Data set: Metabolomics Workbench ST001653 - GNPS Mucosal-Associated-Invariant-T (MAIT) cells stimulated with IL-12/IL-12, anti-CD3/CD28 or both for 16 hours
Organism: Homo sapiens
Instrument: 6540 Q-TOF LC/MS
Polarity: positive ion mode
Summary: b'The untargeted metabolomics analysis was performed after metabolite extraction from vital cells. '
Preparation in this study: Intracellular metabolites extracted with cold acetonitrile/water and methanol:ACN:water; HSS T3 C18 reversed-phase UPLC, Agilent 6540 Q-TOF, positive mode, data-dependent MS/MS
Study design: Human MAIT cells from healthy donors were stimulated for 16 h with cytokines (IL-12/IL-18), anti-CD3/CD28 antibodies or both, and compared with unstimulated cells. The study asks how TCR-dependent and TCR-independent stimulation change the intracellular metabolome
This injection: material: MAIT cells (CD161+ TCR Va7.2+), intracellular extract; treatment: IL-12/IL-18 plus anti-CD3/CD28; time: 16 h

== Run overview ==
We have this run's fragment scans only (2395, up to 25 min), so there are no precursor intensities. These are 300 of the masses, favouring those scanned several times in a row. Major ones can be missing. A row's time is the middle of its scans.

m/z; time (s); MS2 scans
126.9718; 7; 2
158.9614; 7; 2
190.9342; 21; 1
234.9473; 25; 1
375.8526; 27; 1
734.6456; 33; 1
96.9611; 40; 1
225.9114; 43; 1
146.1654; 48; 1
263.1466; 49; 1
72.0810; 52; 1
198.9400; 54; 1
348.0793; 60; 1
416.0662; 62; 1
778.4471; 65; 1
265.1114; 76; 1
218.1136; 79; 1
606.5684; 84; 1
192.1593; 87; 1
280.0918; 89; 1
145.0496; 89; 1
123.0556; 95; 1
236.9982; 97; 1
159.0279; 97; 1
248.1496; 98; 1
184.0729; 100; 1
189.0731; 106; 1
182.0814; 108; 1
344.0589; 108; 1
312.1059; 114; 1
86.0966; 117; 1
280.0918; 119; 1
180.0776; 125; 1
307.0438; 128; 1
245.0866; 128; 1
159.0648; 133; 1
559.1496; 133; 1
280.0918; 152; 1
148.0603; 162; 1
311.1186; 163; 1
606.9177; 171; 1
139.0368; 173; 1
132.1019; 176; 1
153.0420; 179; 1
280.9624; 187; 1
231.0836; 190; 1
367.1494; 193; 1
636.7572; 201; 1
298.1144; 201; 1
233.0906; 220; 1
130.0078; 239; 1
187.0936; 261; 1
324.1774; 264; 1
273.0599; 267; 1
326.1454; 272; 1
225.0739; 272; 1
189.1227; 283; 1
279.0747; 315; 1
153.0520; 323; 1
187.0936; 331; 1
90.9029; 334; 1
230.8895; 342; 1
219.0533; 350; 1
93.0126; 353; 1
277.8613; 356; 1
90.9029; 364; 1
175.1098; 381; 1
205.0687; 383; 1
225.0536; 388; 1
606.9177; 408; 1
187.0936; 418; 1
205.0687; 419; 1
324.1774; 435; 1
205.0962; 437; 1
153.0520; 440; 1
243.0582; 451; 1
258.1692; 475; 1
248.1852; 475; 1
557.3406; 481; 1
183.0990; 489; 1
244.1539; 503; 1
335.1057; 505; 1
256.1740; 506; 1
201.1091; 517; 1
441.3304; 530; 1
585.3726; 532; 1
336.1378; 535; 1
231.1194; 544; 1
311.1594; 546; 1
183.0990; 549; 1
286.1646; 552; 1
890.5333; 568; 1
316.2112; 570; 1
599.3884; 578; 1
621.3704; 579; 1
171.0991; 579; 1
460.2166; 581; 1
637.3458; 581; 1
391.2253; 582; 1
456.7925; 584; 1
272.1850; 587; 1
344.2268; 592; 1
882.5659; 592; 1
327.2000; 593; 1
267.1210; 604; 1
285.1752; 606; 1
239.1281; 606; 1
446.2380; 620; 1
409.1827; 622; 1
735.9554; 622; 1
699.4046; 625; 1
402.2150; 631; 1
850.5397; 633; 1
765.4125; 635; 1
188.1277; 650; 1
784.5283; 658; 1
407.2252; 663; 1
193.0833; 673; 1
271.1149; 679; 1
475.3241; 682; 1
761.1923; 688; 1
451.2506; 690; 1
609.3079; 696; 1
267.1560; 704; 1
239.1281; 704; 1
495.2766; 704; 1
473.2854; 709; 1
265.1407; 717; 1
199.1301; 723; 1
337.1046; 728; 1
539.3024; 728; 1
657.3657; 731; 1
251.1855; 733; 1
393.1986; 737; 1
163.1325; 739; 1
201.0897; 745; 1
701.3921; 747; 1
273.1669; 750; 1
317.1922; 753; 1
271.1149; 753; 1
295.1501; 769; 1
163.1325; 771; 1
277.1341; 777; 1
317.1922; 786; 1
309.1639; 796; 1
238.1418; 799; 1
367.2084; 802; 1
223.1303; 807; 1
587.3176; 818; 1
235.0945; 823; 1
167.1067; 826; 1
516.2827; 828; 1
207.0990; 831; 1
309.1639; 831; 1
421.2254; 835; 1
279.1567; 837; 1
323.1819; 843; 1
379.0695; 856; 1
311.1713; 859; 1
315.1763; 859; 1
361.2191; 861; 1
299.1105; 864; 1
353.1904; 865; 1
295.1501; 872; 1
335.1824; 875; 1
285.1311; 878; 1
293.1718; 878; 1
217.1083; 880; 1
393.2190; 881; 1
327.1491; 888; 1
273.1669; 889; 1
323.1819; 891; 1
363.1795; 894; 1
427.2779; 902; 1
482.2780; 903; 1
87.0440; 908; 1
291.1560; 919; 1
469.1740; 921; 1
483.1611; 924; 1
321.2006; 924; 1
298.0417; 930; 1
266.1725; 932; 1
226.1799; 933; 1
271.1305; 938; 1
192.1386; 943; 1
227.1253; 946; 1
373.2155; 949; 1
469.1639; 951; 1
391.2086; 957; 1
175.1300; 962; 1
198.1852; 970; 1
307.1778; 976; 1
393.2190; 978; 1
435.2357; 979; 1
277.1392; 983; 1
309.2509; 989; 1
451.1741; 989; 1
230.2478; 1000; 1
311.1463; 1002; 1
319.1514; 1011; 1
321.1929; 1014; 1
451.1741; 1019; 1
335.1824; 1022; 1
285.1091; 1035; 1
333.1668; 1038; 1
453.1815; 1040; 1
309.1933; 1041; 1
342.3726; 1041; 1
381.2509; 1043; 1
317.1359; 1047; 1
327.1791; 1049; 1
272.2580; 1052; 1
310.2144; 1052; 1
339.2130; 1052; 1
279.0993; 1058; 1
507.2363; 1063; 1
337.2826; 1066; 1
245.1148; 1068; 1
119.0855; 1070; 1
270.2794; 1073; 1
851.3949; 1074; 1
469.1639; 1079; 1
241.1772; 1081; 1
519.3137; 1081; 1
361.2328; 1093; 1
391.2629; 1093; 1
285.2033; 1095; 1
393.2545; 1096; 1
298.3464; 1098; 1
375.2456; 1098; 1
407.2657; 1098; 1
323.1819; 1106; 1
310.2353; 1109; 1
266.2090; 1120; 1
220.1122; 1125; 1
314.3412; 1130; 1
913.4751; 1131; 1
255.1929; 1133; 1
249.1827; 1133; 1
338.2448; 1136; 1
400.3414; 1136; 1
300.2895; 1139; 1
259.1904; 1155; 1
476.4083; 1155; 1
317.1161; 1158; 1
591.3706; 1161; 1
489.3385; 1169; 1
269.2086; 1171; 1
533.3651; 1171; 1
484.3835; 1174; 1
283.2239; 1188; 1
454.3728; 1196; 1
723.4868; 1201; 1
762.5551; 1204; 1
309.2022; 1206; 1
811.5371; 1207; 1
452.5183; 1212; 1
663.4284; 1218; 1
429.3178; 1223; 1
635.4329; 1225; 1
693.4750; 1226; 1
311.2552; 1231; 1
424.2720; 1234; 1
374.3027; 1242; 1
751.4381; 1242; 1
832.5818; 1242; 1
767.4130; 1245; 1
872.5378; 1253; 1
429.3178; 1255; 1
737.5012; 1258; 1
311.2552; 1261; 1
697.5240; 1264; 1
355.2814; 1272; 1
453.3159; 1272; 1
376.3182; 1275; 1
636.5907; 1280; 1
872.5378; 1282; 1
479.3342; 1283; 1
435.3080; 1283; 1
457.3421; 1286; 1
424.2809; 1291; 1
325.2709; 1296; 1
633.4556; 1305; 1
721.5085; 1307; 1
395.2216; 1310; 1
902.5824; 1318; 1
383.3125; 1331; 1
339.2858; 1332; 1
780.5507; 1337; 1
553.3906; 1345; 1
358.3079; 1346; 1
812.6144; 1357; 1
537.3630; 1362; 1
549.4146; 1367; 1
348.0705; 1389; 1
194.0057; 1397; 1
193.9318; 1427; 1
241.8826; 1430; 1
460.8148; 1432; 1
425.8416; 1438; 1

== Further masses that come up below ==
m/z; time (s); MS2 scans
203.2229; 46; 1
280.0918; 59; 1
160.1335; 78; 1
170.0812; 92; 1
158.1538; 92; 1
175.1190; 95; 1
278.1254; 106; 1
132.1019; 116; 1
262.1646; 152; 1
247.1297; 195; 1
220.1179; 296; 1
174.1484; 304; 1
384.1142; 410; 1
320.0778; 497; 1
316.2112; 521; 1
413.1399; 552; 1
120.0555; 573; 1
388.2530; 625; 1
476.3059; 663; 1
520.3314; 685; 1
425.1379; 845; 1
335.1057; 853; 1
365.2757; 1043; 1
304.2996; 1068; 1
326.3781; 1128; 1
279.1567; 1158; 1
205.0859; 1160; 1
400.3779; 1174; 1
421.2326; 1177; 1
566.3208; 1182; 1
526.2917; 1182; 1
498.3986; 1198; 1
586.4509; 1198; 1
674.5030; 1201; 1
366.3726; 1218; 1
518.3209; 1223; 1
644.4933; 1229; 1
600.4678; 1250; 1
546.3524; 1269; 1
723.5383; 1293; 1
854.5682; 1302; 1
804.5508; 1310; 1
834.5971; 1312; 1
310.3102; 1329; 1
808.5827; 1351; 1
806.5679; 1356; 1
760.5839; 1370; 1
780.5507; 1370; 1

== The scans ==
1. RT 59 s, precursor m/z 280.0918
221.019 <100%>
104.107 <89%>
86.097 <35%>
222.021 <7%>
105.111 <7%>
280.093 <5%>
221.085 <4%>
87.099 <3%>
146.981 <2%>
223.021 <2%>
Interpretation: Neutral formula C8H20NO6P ([M+Na]+); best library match Glycero-3-phosphocholine, SMILES C[N+](C)(C)CCOP(=O)([O-])OCC(O)CO. Regioisomers cannot be ruled out by MS2.
Assigned peaks: 86.097 C5H12N+ loss of C3H8NaO6P | 104.107 C5H14NO+ choline | 146.981 C2H5NaO4P+ loss of C6H15NO2 | 221.019 C5H11NaO6P+ (piece *CCOP(=O)([O-])OCC(O)CO) | 280.093 C8H20NNaO6P+ (precursor)

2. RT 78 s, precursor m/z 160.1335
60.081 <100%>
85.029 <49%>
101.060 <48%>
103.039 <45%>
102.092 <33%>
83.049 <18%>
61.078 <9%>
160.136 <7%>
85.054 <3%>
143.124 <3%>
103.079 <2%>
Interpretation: Tentatively (2-hydroxy-4-oxopentyl)-trimethylazanium, CC(=O)CC(O)C[N+](C)(C)C (C8H18NO2, [M]+). Estimated probability 0.55.
Structure candidates, most likely first: 0.55 (2-hydroxy-4-oxopentyl)-trimethylazanium, CC(=O)CC(O)C[N+](C)(C)C as [M]+ | 0.04 4-aminovaleric acid betaine, CC(CCC(=O)[O-])[N+](C)(C)C as [M+H]+ | 0.41 not listed
Assigned peaks: 60.081 C3H10N+ loss of C5H8O2 | 83.049 C5H7O+ | 85.029 C4H5O2+ | 101.060 C5H9O2+ loss of C3H9N | 102.092 C5H12NO+ loss of C3H6O

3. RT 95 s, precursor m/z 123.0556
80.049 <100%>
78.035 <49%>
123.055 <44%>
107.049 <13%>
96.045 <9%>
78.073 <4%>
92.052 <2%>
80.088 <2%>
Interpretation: Best structure, with high confidence: Nicotinamide, NC(=O)c1cccnc1 (C6H6N2O, [M+H]+). A better scan would help confirm this. Estimated probability 0.93.
Structure candidates for C6H6N2O [M+H]+, most likely first: 0.93 Nicotinamide, NC(=O)c1cccnc1 | 0.07 not listed
Assigned peaks: 80.049 C5H6N+ loss of HNCO | 123.055 C6H7N2O+ (precursor)

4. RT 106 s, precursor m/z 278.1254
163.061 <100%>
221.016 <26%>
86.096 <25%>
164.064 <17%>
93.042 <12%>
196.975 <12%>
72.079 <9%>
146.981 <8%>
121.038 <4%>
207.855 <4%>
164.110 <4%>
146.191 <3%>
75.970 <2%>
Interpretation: Likely Queuine, Nc1nc2[nH]cc(CNC3C=CC(O)C3O)c2c(=O)[nH]1 (C12H15N5O3, [M+H]+). Estimated probability 0.84.
Structure candidates for C12H15N5O3 [M+H]+, most likely first: 0.84 Queuine, Nc1nc2[nH]cc(CNC3C=CC(O)C3O)c2c(=O)[nH]1 | 0.03 NC1=NC2=NC=C(CNC3C=CC(O)C3O)C2C(=O)N1 | 0.13 not listed
Assigned peaks: 86.096 C5H12N+ loss of C7H4N4O3 | 163.061 C7H7N4O+ (piece *Cc1c[nH]c2nc(N)[nH]c(=O)c12)

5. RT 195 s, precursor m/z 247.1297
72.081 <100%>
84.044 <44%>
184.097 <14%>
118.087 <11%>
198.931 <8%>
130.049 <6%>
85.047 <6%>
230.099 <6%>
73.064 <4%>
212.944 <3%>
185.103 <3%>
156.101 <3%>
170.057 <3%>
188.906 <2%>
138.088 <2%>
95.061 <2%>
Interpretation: Tentatively gamma-glutamylvaline, CC(C)C(NC(=O)CCC(N)C(=O)O)C(=O)O (C10H18N2O5, [M+H]+). Estimated probability 0.69.
Structure candidates for C10H18N2O5 [M+H]+, most likely first: 0.69 gamma-glutamylvaline, CC(C)C(NC(=O)CCC(N)C(=O)O)C(=O)O | 0.04 2-amino-5-[[(1S)-1-carboxybutyl]amino]-5-oxopentanoic acid, CCCC(NC(=O)CCC(N)C(=O)O)C(=O)O | 0.27 not listed
Assigned peaks: 72.081 C4H10N+ loss of C6H9NO5 | 73.064 C4H9O+ loss of C6H10N2O4 | 84.044 C4H6NO+ loss of C6H13NO4 | 118.087 C5H12NO2+ loss of C5H7NO3 | 184.097 C9H14NO3+ loss of CH5NO2

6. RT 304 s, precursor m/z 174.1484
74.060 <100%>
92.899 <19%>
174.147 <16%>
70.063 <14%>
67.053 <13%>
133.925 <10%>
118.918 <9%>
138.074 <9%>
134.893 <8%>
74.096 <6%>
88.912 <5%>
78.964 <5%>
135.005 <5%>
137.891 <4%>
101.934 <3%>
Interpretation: Tentatively CC1(C)CC(O)CC(C)(C)N1O (C9H19NO2, [M+H]+). Estimated probability 0.56.
Structure candidates for C9H19NO2 [M+H]+, most likely first: 0.56 CC1(C)CC(O)CC(C)(C)N1O | 0.06 3,3,7,7-tetramethyloxazepan-5-ol, CC1(C)CC(O)CC(C)(C)ON1 | 0.04 1-hydroxy-2,2,6,6-tetramethylpiperidin-3-ol, CC1(C)CCC(O)C(C)(C)N1O | 0.34 not listed
Assigned peaks: 74.060 C3H8NO+ loss of C6H12O | 74.096 C4H12N+ loss of C5H8O2

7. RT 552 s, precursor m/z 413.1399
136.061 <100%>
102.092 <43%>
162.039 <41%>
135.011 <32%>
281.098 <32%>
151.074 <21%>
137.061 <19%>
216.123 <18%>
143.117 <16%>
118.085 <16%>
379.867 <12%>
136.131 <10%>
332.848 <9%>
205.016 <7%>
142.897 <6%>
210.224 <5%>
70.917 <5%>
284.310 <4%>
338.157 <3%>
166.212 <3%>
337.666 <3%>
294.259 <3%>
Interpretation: Likely N6-Threonylcarbamoyladenosine, CC(O)C(NC(=O)Nc1ncnc2c1ncn2C1OC(CO)C(O)C1O)C(=O)O or a close isomer (C15H20N6O8, [M+H]+). Estimated probability 0.75.
Structure candidates for C15H20N6O8 [M+H]+, most likely first: 0.43 N6-Threonylcarbamoyladenosine, CC(O)C(NC(=O)Nc1ncnc2c1ncn2C1OC(CO)C(O)C1O)C(=O)O | 0.57 not listed
Assigned peaks: 102.092 C5H12NO+ | 143.117 C7H15N2O+ | 151.074 C7H9N3O+• | 216.123 C10H18NO4+ loss of C5H3N5O4

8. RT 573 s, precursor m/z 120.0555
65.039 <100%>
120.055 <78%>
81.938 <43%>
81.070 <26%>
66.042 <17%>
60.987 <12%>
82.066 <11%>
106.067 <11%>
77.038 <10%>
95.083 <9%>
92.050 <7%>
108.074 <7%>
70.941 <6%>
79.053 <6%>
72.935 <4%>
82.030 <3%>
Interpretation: Likely Benzotriazole, c1ccc2n[nH]nc2c1 (C6H5N3, [M+H]+).

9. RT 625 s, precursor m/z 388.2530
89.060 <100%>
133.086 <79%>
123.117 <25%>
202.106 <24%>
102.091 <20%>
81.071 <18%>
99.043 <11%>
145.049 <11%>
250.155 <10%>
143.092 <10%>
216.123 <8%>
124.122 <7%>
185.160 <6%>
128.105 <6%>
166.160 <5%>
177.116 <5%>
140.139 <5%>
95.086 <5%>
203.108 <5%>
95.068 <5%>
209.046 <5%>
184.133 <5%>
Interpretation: Likely Octaethylene glycol, OCCOCCOCCOCCOCCOCCOCCOCCO (C16H34O9, [M+NH4]+). Estimated probability 0.83.
Structure candidates for C16H34O9 [M+NH4]+, most likely first: 0.83 Octaethylene glycol, OCCOCCOCCOCCOCCOCCOCCOCCO | 0.17 not listed
Assigned peaks: 81.071 C6H9+ | 89.060 C4H9O2+ (piece *CCOCCO) | 99.043 C5H7O2+ | 123.117 C9H15+ | 133.086 C6H13O3+ (piece *CCOCCOCCO) | 145.049 C6H9O4+ | 184.133 C10H18NO2+

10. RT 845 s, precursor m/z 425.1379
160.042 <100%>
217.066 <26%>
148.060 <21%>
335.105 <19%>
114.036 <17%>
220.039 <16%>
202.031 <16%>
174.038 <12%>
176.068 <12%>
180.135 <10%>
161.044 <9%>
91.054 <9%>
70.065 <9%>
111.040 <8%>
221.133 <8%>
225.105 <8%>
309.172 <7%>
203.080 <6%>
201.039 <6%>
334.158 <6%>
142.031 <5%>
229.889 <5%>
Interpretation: Tentatively Furbucillin, CC(C)CC(OC(=O)c1ccco1)C(=O)NC1C(=O)N2C1SC(C)(C)C2C(=O)O or a related isomer (C19H24N2O7S, [M+H]+). A better scan would help confirm this. Estimated probability 0.65.
Assigned peaks: 70.065 C4H8N+ | 91.054 C7H7+ | 142.031 C6H8NOS+ | 148.060 C5H10NO4+ | 160.042 C6H10NO2S+ | 174.038 C10H8NS+ | 201.039 C8H9O6+ | 225.105 C11H17N2OS+ | 335.105 C16H19N2O4S+ loss of C3H6O3

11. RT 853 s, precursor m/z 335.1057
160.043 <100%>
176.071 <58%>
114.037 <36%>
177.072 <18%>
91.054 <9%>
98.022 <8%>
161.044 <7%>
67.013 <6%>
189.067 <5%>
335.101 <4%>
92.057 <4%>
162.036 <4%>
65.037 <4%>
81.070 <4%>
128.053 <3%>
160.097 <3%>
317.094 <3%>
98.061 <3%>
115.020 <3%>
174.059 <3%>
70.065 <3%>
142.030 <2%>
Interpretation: Level 3: C16H18N2O4S | [M+H]+ | Penicillin G or isomer | CC1(C)SC2C(NC(=O)Cc3ccccc3)C(=O)N2C1C(=O)O.
Assigned peaks: 70.065 C4H8N+ | 91.054 C7H7+ | 114.037 C5H8NS+ | 160.043 C6H10NO2S+ loss of C10H9NO2 | 176.071 C10H10NO2+ loss of C6H9NO2S | 189.067 C10H9N2O2+ loss of C6H10O2S

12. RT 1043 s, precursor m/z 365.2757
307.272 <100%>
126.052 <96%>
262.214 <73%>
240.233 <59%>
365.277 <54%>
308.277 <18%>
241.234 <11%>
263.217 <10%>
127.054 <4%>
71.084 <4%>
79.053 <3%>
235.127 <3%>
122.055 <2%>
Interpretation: [M+Na]+ of C19H38N2O3: Lauramidopropyl betaine, CCCCCCCCCCCC(=O)NCCC[N+](C)(C)CC(=O)[O-], or an isomer much like it. Estimated probability 0.92.
Assigned peaks: 126.052 C4H9NNaO2+ | 240.233 C15H30NO+ loss of C4H8NNaO2 | 262.214 C15H29NNaO+ loss of C4H9NO2 | 307.272 C17H36N2NaO+ loss of C2H2O2 | 365.277 C19H38N2NaO3+ (precursor)

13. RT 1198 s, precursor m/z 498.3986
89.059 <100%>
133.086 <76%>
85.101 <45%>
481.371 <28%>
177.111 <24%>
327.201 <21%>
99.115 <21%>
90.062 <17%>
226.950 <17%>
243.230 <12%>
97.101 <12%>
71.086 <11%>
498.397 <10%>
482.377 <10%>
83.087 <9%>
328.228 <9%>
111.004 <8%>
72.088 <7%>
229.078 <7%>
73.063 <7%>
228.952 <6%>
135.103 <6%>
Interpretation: Tentatively CCCCCCCCCCCOCCOCCOCCOCCOCCOCCOCCO or a related isomer (C25H52O8, [M+NH4]+). Estimated probability 0.53.
Assigned peaks: 71.086 C5H11+ | 85.101 C6H13+ | 89.059 C4H9O2+ | 97.101 C7H13+ | 133.086 C6H13O3+ | 327.201 C14H31O8+ loss of C11H25N | 481.371 C25H53O8+ loss of NH3 | 498.397 C25H56NO8+ (precursor)

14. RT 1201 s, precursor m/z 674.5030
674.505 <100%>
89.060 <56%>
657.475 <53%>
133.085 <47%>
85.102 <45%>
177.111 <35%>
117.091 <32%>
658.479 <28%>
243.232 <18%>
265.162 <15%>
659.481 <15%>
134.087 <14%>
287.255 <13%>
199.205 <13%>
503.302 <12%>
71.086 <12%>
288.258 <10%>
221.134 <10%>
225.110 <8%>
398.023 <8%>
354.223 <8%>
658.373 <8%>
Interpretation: Tentatively CCCCCCCCCCCOCCOCCOCCOCCOCCOCCOCCOCCOCCOCCOCCO or a related isomer (C33H68O12, [M+NH4]+). Estimated probability 0.50.
Structure candidates for C33H68O12 [M+NH4]+, most likely first: 0.38 CCCCCCCCCCCOCCOCCOCCOCCOCCOCCOCCOCCOCCOCCOCCO | 0.13 CCCCCCOCCOCCOCCOCCOCCOCCOCCOCCOCCOCCOCCOCCCCC | 0.49 not listed
Assigned peaks: 71.086 C5H11+ | 85.102 C6H13+ | 89.060 C4H9O2+ | 117.091 C6H13O2+ | 133.085 C6H13O3+ | 177.111 C8H17O4+ | 199.205 C13H27O+ | 243.232 C15H31O2+ | 657.475 C33H69O12+ loss of NH3 | 674.505 C33H72NO12+ (precursor)

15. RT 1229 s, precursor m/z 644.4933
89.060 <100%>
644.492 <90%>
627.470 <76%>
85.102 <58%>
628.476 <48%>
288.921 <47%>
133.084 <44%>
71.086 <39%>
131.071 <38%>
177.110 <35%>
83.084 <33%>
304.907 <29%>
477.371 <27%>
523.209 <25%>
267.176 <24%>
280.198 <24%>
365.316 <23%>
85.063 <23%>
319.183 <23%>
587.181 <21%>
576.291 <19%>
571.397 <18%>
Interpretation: Tentatively CCCCCCCCCCCCOCCOCCOCCOCCOCCOCCOCCOCCOCCOCCO or a related isomer (C32H66O11, [M+NH4]+).

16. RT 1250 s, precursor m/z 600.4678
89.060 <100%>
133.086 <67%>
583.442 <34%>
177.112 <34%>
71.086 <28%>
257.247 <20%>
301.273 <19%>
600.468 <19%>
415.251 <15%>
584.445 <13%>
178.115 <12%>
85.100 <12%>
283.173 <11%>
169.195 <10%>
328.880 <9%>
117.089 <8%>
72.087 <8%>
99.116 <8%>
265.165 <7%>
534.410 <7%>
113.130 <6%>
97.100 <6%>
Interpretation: Formula C30H62O10, ion [M+NH4]+. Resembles Polidocanol (CCCCCCCCCCCCOCCOCCOCCOCCOCCOCCOCCOCCOCCO) but not peak for peak; possibly an isomer. The spectrum does not place double bonds or branches.
Assigned peaks: 71.086 C5H11+ | 85.100 C6H13+ | 89.060 C4H9O2+ | 133.086 C6H13O3+ | 169.195 C12H25+ | 177.112 C8H17O4+ | 257.247 C16H33O2+ | 265.165 C12H25O6+ | 301.273 C18H37O3+ | 583.442 C30H63O10+ loss of NH3 | 600.468 C30H66NO10+ (precursor)

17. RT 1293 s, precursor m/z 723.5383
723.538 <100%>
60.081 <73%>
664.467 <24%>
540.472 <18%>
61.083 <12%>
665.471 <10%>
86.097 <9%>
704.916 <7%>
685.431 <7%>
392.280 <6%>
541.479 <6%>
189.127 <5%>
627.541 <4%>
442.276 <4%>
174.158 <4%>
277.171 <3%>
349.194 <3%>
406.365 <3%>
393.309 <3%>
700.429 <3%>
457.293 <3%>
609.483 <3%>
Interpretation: A weak lead: SM 34:2;O2, C39H77N2O6P, [M+Na]+. A better scan would help confirm this. Estimated probability 0.70.
Assigned peaks: 60.081 C3H10N+ | 86.097 C5H12N+ | 189.127 C13H17O+ | 406.365 C24H49NNaO2+ | 540.472 C34H63NNaO2+ loss of C5H14NO4P | 664.467 C36H68NNaO6P+ loss of C3H9N | 723.538 C39H77N2NaO6P+ (precursor)

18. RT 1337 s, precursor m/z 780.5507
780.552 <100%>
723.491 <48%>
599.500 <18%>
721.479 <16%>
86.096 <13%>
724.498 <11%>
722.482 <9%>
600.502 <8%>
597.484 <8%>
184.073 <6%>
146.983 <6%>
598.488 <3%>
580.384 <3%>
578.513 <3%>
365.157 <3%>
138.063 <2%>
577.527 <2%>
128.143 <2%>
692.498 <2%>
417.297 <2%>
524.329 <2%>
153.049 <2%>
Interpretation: A weak lead: PC 34:2, C42H80NO8P, [M+Na]+. Estimated probability 0.60.
Assigned peaks: 86.096 C5H12N+ | 128.143 C8H18N+ | 146.983 C2H5NaO4P+ | 417.297 C24H42NaO4+ | 524.329 C23H52NNaO8P+ | 721.479 C39H71NaO8P+ loss of C3H9N | 722.482 C39H72NaO8P+• | 723.491 C39H73NaO8P+ loss of C3H7N | 780.552 C42H80NNaO8P+ (precursor)

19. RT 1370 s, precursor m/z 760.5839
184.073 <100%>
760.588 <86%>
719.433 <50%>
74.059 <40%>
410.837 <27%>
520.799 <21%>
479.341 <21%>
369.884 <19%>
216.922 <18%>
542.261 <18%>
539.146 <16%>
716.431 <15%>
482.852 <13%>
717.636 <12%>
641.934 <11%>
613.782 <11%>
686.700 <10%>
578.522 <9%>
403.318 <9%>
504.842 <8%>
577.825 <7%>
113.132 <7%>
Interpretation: [M+H]+ of PC 34:1, C42H82NO8P (rule-based lipid annotation). Sum composition; the individual chains are not resolved.
Assigned peaks: 74.059 C3H8NO+ | 113.132 C8H17+ | 184.073 C5H15NO4P+ | 403.318 C26H43O3+ | 760.588 C42H83NO8P+ (precursor)

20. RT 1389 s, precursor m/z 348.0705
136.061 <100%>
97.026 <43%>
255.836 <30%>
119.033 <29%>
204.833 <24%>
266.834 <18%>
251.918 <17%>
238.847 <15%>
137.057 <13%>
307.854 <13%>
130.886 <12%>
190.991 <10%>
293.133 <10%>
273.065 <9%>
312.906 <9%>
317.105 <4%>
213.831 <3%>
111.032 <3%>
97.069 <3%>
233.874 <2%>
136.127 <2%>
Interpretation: Likely adenosine 5'-monophosphate, Nc1ncnc2c1ncn2C1OC(COP(=O)(O)O)C(O)C1O or a close isomer (C10H14N5O7P, [M+H]+).

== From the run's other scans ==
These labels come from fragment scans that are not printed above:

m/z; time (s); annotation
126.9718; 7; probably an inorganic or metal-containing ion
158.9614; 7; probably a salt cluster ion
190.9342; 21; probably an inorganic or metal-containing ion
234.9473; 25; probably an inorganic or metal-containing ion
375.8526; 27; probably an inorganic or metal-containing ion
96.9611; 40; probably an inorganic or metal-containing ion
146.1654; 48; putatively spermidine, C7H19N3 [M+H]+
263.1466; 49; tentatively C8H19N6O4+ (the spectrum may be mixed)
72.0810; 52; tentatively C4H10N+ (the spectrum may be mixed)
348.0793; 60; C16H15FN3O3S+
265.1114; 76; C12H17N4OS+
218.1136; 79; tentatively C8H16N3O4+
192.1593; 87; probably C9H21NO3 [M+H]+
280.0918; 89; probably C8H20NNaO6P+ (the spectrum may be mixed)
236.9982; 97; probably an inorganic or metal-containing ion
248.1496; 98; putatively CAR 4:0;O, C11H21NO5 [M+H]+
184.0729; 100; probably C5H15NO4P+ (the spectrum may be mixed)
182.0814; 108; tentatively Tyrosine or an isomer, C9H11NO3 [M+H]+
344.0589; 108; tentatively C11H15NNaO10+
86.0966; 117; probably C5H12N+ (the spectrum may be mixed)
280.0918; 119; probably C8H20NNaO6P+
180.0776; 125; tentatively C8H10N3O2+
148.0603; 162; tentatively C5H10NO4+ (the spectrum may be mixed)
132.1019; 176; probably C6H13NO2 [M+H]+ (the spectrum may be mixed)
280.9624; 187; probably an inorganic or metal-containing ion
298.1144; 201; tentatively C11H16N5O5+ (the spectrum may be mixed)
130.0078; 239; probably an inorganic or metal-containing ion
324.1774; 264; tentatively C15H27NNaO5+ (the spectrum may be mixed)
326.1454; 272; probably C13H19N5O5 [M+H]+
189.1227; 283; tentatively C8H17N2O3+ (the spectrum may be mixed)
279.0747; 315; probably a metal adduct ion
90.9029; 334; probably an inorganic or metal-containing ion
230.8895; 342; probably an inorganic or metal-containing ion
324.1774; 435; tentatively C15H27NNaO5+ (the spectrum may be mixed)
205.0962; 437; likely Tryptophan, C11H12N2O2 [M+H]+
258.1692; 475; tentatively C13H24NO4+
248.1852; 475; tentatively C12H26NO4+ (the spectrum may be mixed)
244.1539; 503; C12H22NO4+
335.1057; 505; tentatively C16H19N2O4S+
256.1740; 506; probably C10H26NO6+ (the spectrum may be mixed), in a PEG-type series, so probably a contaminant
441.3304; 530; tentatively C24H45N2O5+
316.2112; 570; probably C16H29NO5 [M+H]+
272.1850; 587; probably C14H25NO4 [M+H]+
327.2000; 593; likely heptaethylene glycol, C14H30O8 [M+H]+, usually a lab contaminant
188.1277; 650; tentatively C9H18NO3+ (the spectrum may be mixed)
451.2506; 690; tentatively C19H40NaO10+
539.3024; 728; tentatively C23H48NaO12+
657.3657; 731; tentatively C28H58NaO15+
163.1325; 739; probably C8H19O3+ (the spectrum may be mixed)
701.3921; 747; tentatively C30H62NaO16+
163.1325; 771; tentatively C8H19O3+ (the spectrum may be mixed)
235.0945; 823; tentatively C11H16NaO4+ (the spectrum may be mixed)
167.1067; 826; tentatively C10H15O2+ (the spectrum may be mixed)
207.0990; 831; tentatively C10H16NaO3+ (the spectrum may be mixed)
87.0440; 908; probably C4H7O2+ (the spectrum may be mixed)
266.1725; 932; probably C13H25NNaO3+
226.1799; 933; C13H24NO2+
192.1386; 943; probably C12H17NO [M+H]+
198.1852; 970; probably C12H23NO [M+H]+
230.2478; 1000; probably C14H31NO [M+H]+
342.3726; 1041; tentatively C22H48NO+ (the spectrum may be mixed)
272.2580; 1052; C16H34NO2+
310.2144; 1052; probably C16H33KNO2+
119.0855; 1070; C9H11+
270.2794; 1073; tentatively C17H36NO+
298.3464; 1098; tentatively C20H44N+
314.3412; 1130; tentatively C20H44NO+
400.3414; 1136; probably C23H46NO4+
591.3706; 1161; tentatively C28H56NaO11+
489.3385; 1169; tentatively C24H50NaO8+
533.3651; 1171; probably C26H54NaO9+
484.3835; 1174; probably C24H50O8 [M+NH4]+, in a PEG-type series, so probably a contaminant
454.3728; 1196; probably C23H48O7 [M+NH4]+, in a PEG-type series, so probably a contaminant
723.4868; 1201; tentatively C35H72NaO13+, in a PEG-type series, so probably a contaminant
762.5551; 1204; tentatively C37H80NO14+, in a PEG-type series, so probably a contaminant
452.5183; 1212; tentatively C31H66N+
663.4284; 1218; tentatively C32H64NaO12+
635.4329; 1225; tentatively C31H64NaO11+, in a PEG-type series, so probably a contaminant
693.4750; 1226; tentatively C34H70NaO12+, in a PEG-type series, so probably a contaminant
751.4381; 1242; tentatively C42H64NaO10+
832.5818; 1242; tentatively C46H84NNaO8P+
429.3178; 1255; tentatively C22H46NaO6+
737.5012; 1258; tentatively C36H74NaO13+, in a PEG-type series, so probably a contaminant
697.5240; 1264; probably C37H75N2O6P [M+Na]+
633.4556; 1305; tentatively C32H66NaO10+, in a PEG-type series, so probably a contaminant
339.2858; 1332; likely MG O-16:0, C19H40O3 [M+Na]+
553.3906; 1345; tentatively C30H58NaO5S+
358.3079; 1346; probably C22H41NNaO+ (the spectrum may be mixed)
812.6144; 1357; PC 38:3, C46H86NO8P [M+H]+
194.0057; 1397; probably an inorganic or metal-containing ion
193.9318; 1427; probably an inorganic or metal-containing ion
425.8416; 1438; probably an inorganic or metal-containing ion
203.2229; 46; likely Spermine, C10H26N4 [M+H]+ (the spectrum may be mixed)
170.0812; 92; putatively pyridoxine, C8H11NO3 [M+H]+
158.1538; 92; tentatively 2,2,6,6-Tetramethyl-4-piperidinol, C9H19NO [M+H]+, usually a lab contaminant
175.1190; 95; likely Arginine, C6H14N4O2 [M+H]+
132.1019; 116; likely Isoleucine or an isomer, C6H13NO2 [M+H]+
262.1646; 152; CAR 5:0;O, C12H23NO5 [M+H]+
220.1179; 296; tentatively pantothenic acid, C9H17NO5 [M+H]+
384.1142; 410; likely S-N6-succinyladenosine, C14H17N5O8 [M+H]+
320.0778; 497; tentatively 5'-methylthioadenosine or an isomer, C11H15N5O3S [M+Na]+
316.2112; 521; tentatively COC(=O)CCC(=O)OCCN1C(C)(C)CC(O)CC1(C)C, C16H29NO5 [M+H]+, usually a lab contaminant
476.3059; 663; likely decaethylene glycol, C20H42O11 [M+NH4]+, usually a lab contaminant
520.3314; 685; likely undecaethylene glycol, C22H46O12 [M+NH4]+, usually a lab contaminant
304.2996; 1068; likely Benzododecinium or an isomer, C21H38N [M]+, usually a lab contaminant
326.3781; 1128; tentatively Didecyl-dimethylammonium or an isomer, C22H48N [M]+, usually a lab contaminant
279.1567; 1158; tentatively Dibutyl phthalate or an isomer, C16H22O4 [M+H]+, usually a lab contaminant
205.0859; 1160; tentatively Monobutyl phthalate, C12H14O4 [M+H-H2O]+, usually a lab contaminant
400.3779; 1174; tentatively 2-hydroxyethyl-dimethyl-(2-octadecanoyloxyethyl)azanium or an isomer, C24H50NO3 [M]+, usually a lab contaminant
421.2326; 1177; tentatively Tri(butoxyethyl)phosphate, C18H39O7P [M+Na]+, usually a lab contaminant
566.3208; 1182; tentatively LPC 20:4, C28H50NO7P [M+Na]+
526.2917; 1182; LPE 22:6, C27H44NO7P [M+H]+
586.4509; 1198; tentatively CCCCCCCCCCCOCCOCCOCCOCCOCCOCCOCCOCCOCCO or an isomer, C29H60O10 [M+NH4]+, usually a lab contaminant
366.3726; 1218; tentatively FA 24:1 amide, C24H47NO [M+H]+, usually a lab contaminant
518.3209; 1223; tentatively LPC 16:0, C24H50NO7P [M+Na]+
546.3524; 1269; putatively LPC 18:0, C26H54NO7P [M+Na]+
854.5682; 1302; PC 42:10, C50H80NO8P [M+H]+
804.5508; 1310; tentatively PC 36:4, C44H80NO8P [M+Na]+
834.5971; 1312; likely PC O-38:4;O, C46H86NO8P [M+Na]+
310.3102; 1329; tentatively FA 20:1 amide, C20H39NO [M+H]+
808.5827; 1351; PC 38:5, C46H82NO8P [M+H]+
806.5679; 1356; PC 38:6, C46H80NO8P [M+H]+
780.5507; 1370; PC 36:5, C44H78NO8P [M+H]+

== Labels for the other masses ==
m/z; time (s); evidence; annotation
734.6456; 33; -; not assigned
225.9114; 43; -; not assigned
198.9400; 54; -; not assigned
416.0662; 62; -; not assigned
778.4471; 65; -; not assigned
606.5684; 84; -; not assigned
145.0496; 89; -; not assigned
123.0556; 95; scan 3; likely Nicotinamide, C6H6N2O [M+H]+
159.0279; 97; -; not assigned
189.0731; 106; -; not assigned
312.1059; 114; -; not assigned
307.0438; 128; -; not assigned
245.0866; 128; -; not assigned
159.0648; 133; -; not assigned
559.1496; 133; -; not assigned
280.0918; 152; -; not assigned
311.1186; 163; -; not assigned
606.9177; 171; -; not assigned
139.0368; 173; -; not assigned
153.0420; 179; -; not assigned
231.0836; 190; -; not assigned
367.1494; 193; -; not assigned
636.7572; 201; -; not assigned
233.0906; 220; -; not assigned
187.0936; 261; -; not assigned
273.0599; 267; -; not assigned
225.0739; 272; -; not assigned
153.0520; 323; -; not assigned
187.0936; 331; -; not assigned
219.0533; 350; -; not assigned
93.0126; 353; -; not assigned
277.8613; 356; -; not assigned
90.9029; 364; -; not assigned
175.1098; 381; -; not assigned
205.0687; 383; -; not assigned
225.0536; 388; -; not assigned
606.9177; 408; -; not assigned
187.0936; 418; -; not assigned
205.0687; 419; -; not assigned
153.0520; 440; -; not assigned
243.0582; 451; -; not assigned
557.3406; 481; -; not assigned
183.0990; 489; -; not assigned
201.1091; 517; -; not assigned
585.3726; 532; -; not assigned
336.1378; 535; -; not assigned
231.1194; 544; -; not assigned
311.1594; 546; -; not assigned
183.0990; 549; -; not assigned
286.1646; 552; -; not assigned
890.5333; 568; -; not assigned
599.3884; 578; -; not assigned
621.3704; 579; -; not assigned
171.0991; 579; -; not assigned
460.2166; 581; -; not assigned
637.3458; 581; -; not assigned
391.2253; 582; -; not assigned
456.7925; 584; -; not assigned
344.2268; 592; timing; probably [M+NH4]+ of the molecule that gives 327.2000 (likely heptaethylene glycol), usually a lab contaminant
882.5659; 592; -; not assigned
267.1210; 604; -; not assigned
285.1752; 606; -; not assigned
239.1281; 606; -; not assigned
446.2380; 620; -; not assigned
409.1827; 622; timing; probably [M+K]+ of the molecule that gives 388.2530 (likely Octaethylene glycol), usually a lab contaminant
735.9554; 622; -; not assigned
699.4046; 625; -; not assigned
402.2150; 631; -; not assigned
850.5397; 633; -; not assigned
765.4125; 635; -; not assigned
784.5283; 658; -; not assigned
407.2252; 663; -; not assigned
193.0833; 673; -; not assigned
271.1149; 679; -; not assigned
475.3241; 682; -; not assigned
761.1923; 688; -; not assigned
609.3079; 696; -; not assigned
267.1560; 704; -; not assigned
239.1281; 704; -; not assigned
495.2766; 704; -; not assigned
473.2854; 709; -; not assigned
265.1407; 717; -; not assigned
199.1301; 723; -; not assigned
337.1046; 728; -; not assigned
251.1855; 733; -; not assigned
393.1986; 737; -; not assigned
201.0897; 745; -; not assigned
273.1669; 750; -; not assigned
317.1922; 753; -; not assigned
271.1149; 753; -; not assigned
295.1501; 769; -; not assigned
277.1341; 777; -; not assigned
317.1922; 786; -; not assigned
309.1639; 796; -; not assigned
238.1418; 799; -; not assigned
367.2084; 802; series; likely an ethoxylated polymer, one of a series with steps of C2H4O
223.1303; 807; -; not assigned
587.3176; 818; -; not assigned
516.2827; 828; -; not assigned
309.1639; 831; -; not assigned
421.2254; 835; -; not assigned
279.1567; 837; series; likely an ethoxylated polymer, one of a series with steps of C2H4O
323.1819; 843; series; likely an ethoxylated polymer, one of a series with steps of C2H4O
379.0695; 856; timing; probably [M+2Na-H]+ of the molecule that gives 335.1057 (tentatively Penicillin G or an isomer)
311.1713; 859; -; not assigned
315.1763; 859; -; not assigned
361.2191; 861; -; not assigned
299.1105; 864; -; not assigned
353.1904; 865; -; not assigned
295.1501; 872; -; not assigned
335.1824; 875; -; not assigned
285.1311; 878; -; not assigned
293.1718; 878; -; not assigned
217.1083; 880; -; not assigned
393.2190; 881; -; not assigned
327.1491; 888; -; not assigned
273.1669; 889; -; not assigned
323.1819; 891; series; likely an ethoxylated polymer, one of a series with steps of C2H4O
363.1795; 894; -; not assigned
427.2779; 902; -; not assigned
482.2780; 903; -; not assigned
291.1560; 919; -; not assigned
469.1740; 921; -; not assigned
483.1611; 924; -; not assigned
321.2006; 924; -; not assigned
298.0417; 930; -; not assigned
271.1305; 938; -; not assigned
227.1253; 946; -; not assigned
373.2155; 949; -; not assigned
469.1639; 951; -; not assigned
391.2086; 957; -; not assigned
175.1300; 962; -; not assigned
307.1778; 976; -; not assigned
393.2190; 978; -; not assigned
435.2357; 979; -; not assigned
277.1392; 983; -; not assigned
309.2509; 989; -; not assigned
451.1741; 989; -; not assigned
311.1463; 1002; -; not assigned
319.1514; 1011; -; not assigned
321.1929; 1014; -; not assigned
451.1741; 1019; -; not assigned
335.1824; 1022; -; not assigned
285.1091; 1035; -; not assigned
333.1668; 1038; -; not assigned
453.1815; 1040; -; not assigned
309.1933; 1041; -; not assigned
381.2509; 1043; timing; probably [M+K]+ of the molecule that gives 365.2757 (Lauramidopropyl betaine or an isomer), usually a lab contaminant
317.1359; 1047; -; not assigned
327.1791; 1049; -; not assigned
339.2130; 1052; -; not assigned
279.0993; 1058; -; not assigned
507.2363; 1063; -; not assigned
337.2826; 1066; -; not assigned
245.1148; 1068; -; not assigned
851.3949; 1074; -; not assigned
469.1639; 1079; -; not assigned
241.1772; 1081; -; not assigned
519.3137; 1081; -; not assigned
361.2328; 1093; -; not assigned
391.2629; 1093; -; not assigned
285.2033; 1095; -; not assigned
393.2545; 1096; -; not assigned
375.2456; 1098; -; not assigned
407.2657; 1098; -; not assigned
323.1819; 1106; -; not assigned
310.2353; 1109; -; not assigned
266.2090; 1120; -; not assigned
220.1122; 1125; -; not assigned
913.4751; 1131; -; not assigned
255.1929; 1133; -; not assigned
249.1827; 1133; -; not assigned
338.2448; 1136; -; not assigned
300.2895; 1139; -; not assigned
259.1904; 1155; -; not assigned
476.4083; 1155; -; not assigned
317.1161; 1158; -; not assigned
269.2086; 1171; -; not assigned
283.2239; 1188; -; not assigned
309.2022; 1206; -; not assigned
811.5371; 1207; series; likely an ethoxylated polymer, one of a series with steps of C2H4O
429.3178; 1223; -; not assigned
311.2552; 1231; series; likely an ethoxylated polymer, one of a series with steps of C2H4O
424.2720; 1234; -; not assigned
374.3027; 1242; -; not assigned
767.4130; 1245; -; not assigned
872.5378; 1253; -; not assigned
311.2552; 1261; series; likely an ethoxylated polymer, one of a series with steps of C2H4O
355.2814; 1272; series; likely an ethoxylated polymer, one of a series with steps of C2H4O
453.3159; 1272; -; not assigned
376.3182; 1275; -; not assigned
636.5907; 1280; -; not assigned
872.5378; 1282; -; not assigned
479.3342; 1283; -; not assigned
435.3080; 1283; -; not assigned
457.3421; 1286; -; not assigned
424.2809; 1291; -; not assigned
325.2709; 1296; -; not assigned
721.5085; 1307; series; likely an ethoxylated polymer, one of a series with steps of C2H4O
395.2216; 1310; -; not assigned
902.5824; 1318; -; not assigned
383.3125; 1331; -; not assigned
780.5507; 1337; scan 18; tentatively PC 34:2, C42H80NO8P [M+Na]+
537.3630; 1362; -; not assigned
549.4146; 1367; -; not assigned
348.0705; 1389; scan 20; likely adenosine 5'-monophosphate or an isomer, C10H14N5O7P [M+H]+
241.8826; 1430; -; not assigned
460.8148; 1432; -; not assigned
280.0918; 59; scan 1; putatively Glycero-3-phosphocholine, C8H20NO6P [M+Na]+
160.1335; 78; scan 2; tentatively (2-hydroxy-4-oxopentyl)-trimethylazanium, C8H18NO2 [M]+
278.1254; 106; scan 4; likely Queuine, C12H15N5O3 [M+H]+
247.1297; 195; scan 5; tentatively gamma-glutamylvaline, C10H18N2O5 [M+H]+
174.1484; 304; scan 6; tentatively CC1(C)CC(O)CC(C)(C)N1O, C9H19NO2 [M+H]+
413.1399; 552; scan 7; likely N6-Threonylcarbamoyladenosine or an isomer, C15H20N6O8 [M+H]+
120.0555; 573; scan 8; likely Benzotriazole, C6H5N3 [M+H]+, usually a lab contaminant
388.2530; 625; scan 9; likely Octaethylene glycol, C16H34O9 [M+NH4]+, usually a lab contaminant
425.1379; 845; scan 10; tentatively Furbucillin or an isomer, C19H24N2O7S [M+H]+
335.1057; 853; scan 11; tentatively Penicillin G or an isomer, C16H18N2O4S [M+H]+
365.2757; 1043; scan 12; Lauramidopropyl betaine or an isomer, C19H38N2O3 [M+Na]+, usually a lab contaminant
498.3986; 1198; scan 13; tentatively CCCCCCCCCCCOCCOCCOCCOCCOCCOCCOCCO or an isomer, C25H52O8 [M+NH4]+, usually a lab contaminant
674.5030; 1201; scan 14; tentatively CCCCCCCCCCCOCCOCCOCCOCCOCCOCCOCCOCCOCCOCCOCCO or an isomer, C33H68O12 [M+NH4]+, usually a lab contaminant
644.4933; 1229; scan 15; tentatively CCCCCCCCCCCCOCCOCCOCCOCCOCCOCCOCCOCCOCCOCCO or an isomer, C32H66O11 [M+NH4]+, usually a lab contaminant
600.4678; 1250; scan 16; tentatively Polidocanol or an isomer, C30H62O10 [M+NH4]+, usually a lab contaminant
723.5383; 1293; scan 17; tentatively SM 34:2;O2, C39H77N2O6P [M+Na]+
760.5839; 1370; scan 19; PC 34:1, C42H82NO8P [M+H]+

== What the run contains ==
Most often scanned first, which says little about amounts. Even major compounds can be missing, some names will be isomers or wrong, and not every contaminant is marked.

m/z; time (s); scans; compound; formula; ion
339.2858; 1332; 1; likely MG O-16:0; C19H40O3; [M+Na]+
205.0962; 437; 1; likely Tryptophan; C11H12N2O2; [M+H]+
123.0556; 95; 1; likely Nicotinamide; C6H6N2O; [M+H]+
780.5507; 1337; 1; tentatively PC 34:2; C42H80NO8P; [M+Na]+
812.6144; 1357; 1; PC 38:3; C46H86NO8P; [M+H]+
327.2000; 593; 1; likely heptaethylene glycol, usually a lab contaminant; C14H30O8; [M+H]+
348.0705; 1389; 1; likely adenosine 5'-monophosphate or an isomer; C10H14N5O7P; [M+H]+
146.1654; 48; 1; putatively spermidine; C7H19N3; [M+H]+
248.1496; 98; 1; putatively CAR 4:0;O; C11H21NO5; [M+H]+
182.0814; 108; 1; tentatively Tyrosine or an isomer; C9H11NO3; [M+H]+
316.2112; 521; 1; tentatively COC(=O)CCC(=O)OCCN1C(C)(C)CC(O)CC1(C)C, usually a lab contaminant; C16H29NO5; [M+H]+
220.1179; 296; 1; tentatively pantothenic acid; C9H17NO5; [M+H]+
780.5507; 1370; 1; PC 36:5; C44H78NO8P; [M+H]+
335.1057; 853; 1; tentatively Penicillin G or an isomer; C16H18N2O4S; [M+H]+
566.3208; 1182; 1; tentatively LPC 20:4; C28H50NO7P; [M+Na]+
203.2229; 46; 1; likely Spermine (the spectrum may be mixed); C10H26N4; [M+H]+
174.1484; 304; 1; tentatively CC1(C)CC(O)CC(C)(C)N1O; C9H19NO2; [M+H]+
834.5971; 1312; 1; likely PC O-38:4;O; C46H86NO8P; [M+Na]+
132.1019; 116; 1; likely Isoleucine or an isomer; C6H13NO2; [M+H]+
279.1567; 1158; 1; tentatively Dibutyl phthalate or an isomer, usually a lab contaminant; C16H22O4; [M+H]+
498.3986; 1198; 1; tentatively CCCCCCCCCCCOCCOCCOCCOCCOCCOCCOCCO or an isomer, usually a lab contaminant; C25H52O8; [M+NH4]+
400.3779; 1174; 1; tentatively 2-hydroxyethyl-dimethyl-(2-octadecanoyloxyethyl)azanium or an isomer, usually a lab contaminant; C24H50NO3; [M]+
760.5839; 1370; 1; PC 34:1; C42H82NO8P; [M+H]+
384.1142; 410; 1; likely S-N6-succinyladenosine; C14H17N5O8; [M+H]+
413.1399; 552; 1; likely N6-Threonylcarbamoyladenosine or an isomer; C15H20N6O8; [M+H]+
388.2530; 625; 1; likely Octaethylene glycol, usually a lab contaminant; C16H34O9; [M+NH4]+
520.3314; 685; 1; likely undecaethylene glycol, usually a lab contaminant; C22H46O12; [M+NH4]+
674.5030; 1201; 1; tentatively CCCCCCCCCCCOCCOCCOCCOCCOCCOCCOCCOCCOCCOCCOCCO or an isomer, usually a lab contaminant; C33H68O12; [M+NH4]+
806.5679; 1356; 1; PC 38:6; C46H80NO8P; [M+H]+
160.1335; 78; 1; tentatively (2-hydroxy-4-oxopentyl)-trimethylazanium; C8H18NO2; [M]+
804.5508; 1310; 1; tentatively PC 36:4; C44H80NO8P; [M+Na]+
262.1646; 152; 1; CAR 5:0;O; C12H23NO5; [M+H]+
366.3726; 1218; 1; tentatively FA 24:1 amide, usually a lab contaminant; C24H47NO; [M+H]+
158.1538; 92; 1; tentatively 2,2,6,6-Tetramethyl-4-piperidinol, usually a lab contaminant; C9H19NO; [M+H]+
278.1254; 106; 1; likely Queuine; C12H15N5O3; [M+H]+
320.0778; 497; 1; tentatively 5'-methylthioadenosine or an isomer; C11H15N5O3S; [M+Na]+
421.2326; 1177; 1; tentatively Tri(butoxyethyl)phosphate, usually a lab contaminant; C18H39O7P; [M+Na]+
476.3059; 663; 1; likely decaethylene glycol, usually a lab contaminant; C20H42O11; [M+NH4]+
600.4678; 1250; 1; tentatively Polidocanol or an isomer, usually a lab contaminant; C30H62O10; [M+NH4]+
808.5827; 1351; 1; PC 38:5; C46H82NO8P; [M+H]+
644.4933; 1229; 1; tentatively CCCCCCCCCCCCOCCOCCOCCOCCOCCOCCOCCOCCOCCOCCO or an isomer, usually a lab contaminant; C32H66O11; [M+NH4]+
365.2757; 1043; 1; Lauramidopropyl betaine or an isomer, usually a lab contaminant; C19H38N2O3; [M+Na]+
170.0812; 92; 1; putatively pyridoxine; C8H11NO3; [M+H]+
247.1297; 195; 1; tentatively gamma-glutamylvaline; C10H18N2O5; [M+H]+
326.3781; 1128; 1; tentatively Didecyl-dimethylammonium or an isomer, usually a lab contaminant; C22H48N; [M]+
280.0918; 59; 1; putatively Glycero-3-phosphocholine; C8H20NO6P; [M+Na]+
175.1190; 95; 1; likely Arginine; C6H14N4O2; [M+H]+
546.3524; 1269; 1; putatively LPC 18:0; C26H54NO7P; [M+Na]+
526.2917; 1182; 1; LPE 22:6; C27H44NO7P; [M+H]+
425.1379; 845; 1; tentatively Furbucillin or an isomer; C19H24N2O7S; [M+H]+
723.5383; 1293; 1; tentatively SM 34:2;O2; C39H77N2O6P; [M+Na]+
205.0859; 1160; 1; tentatively Monobutyl phthalate, usually a lab contaminant; C12H14O4; [M+H-H2O]+
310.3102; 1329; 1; tentatively FA 20:1 amide; C20H39NO; [M+H]+
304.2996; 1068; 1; likely Benzododecinium or an isomer, usually a lab contaminant; C21H38N; [M]+
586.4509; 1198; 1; tentatively CCCCCCCCCCCOCCOCCOCCOCCOCCOCCOCCOCCOCCO or an isomer, usually a lab contaminant; C29H60O10; [M+NH4]+
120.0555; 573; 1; likely Benzotriazole, usually a lab contaminant; C6H5N3; [M+H]+
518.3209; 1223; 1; tentatively LPC 16:0; C24H50NO7P; [M+Na]+
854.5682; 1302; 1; PC 42:10; C50H80NO8P; [M+H]+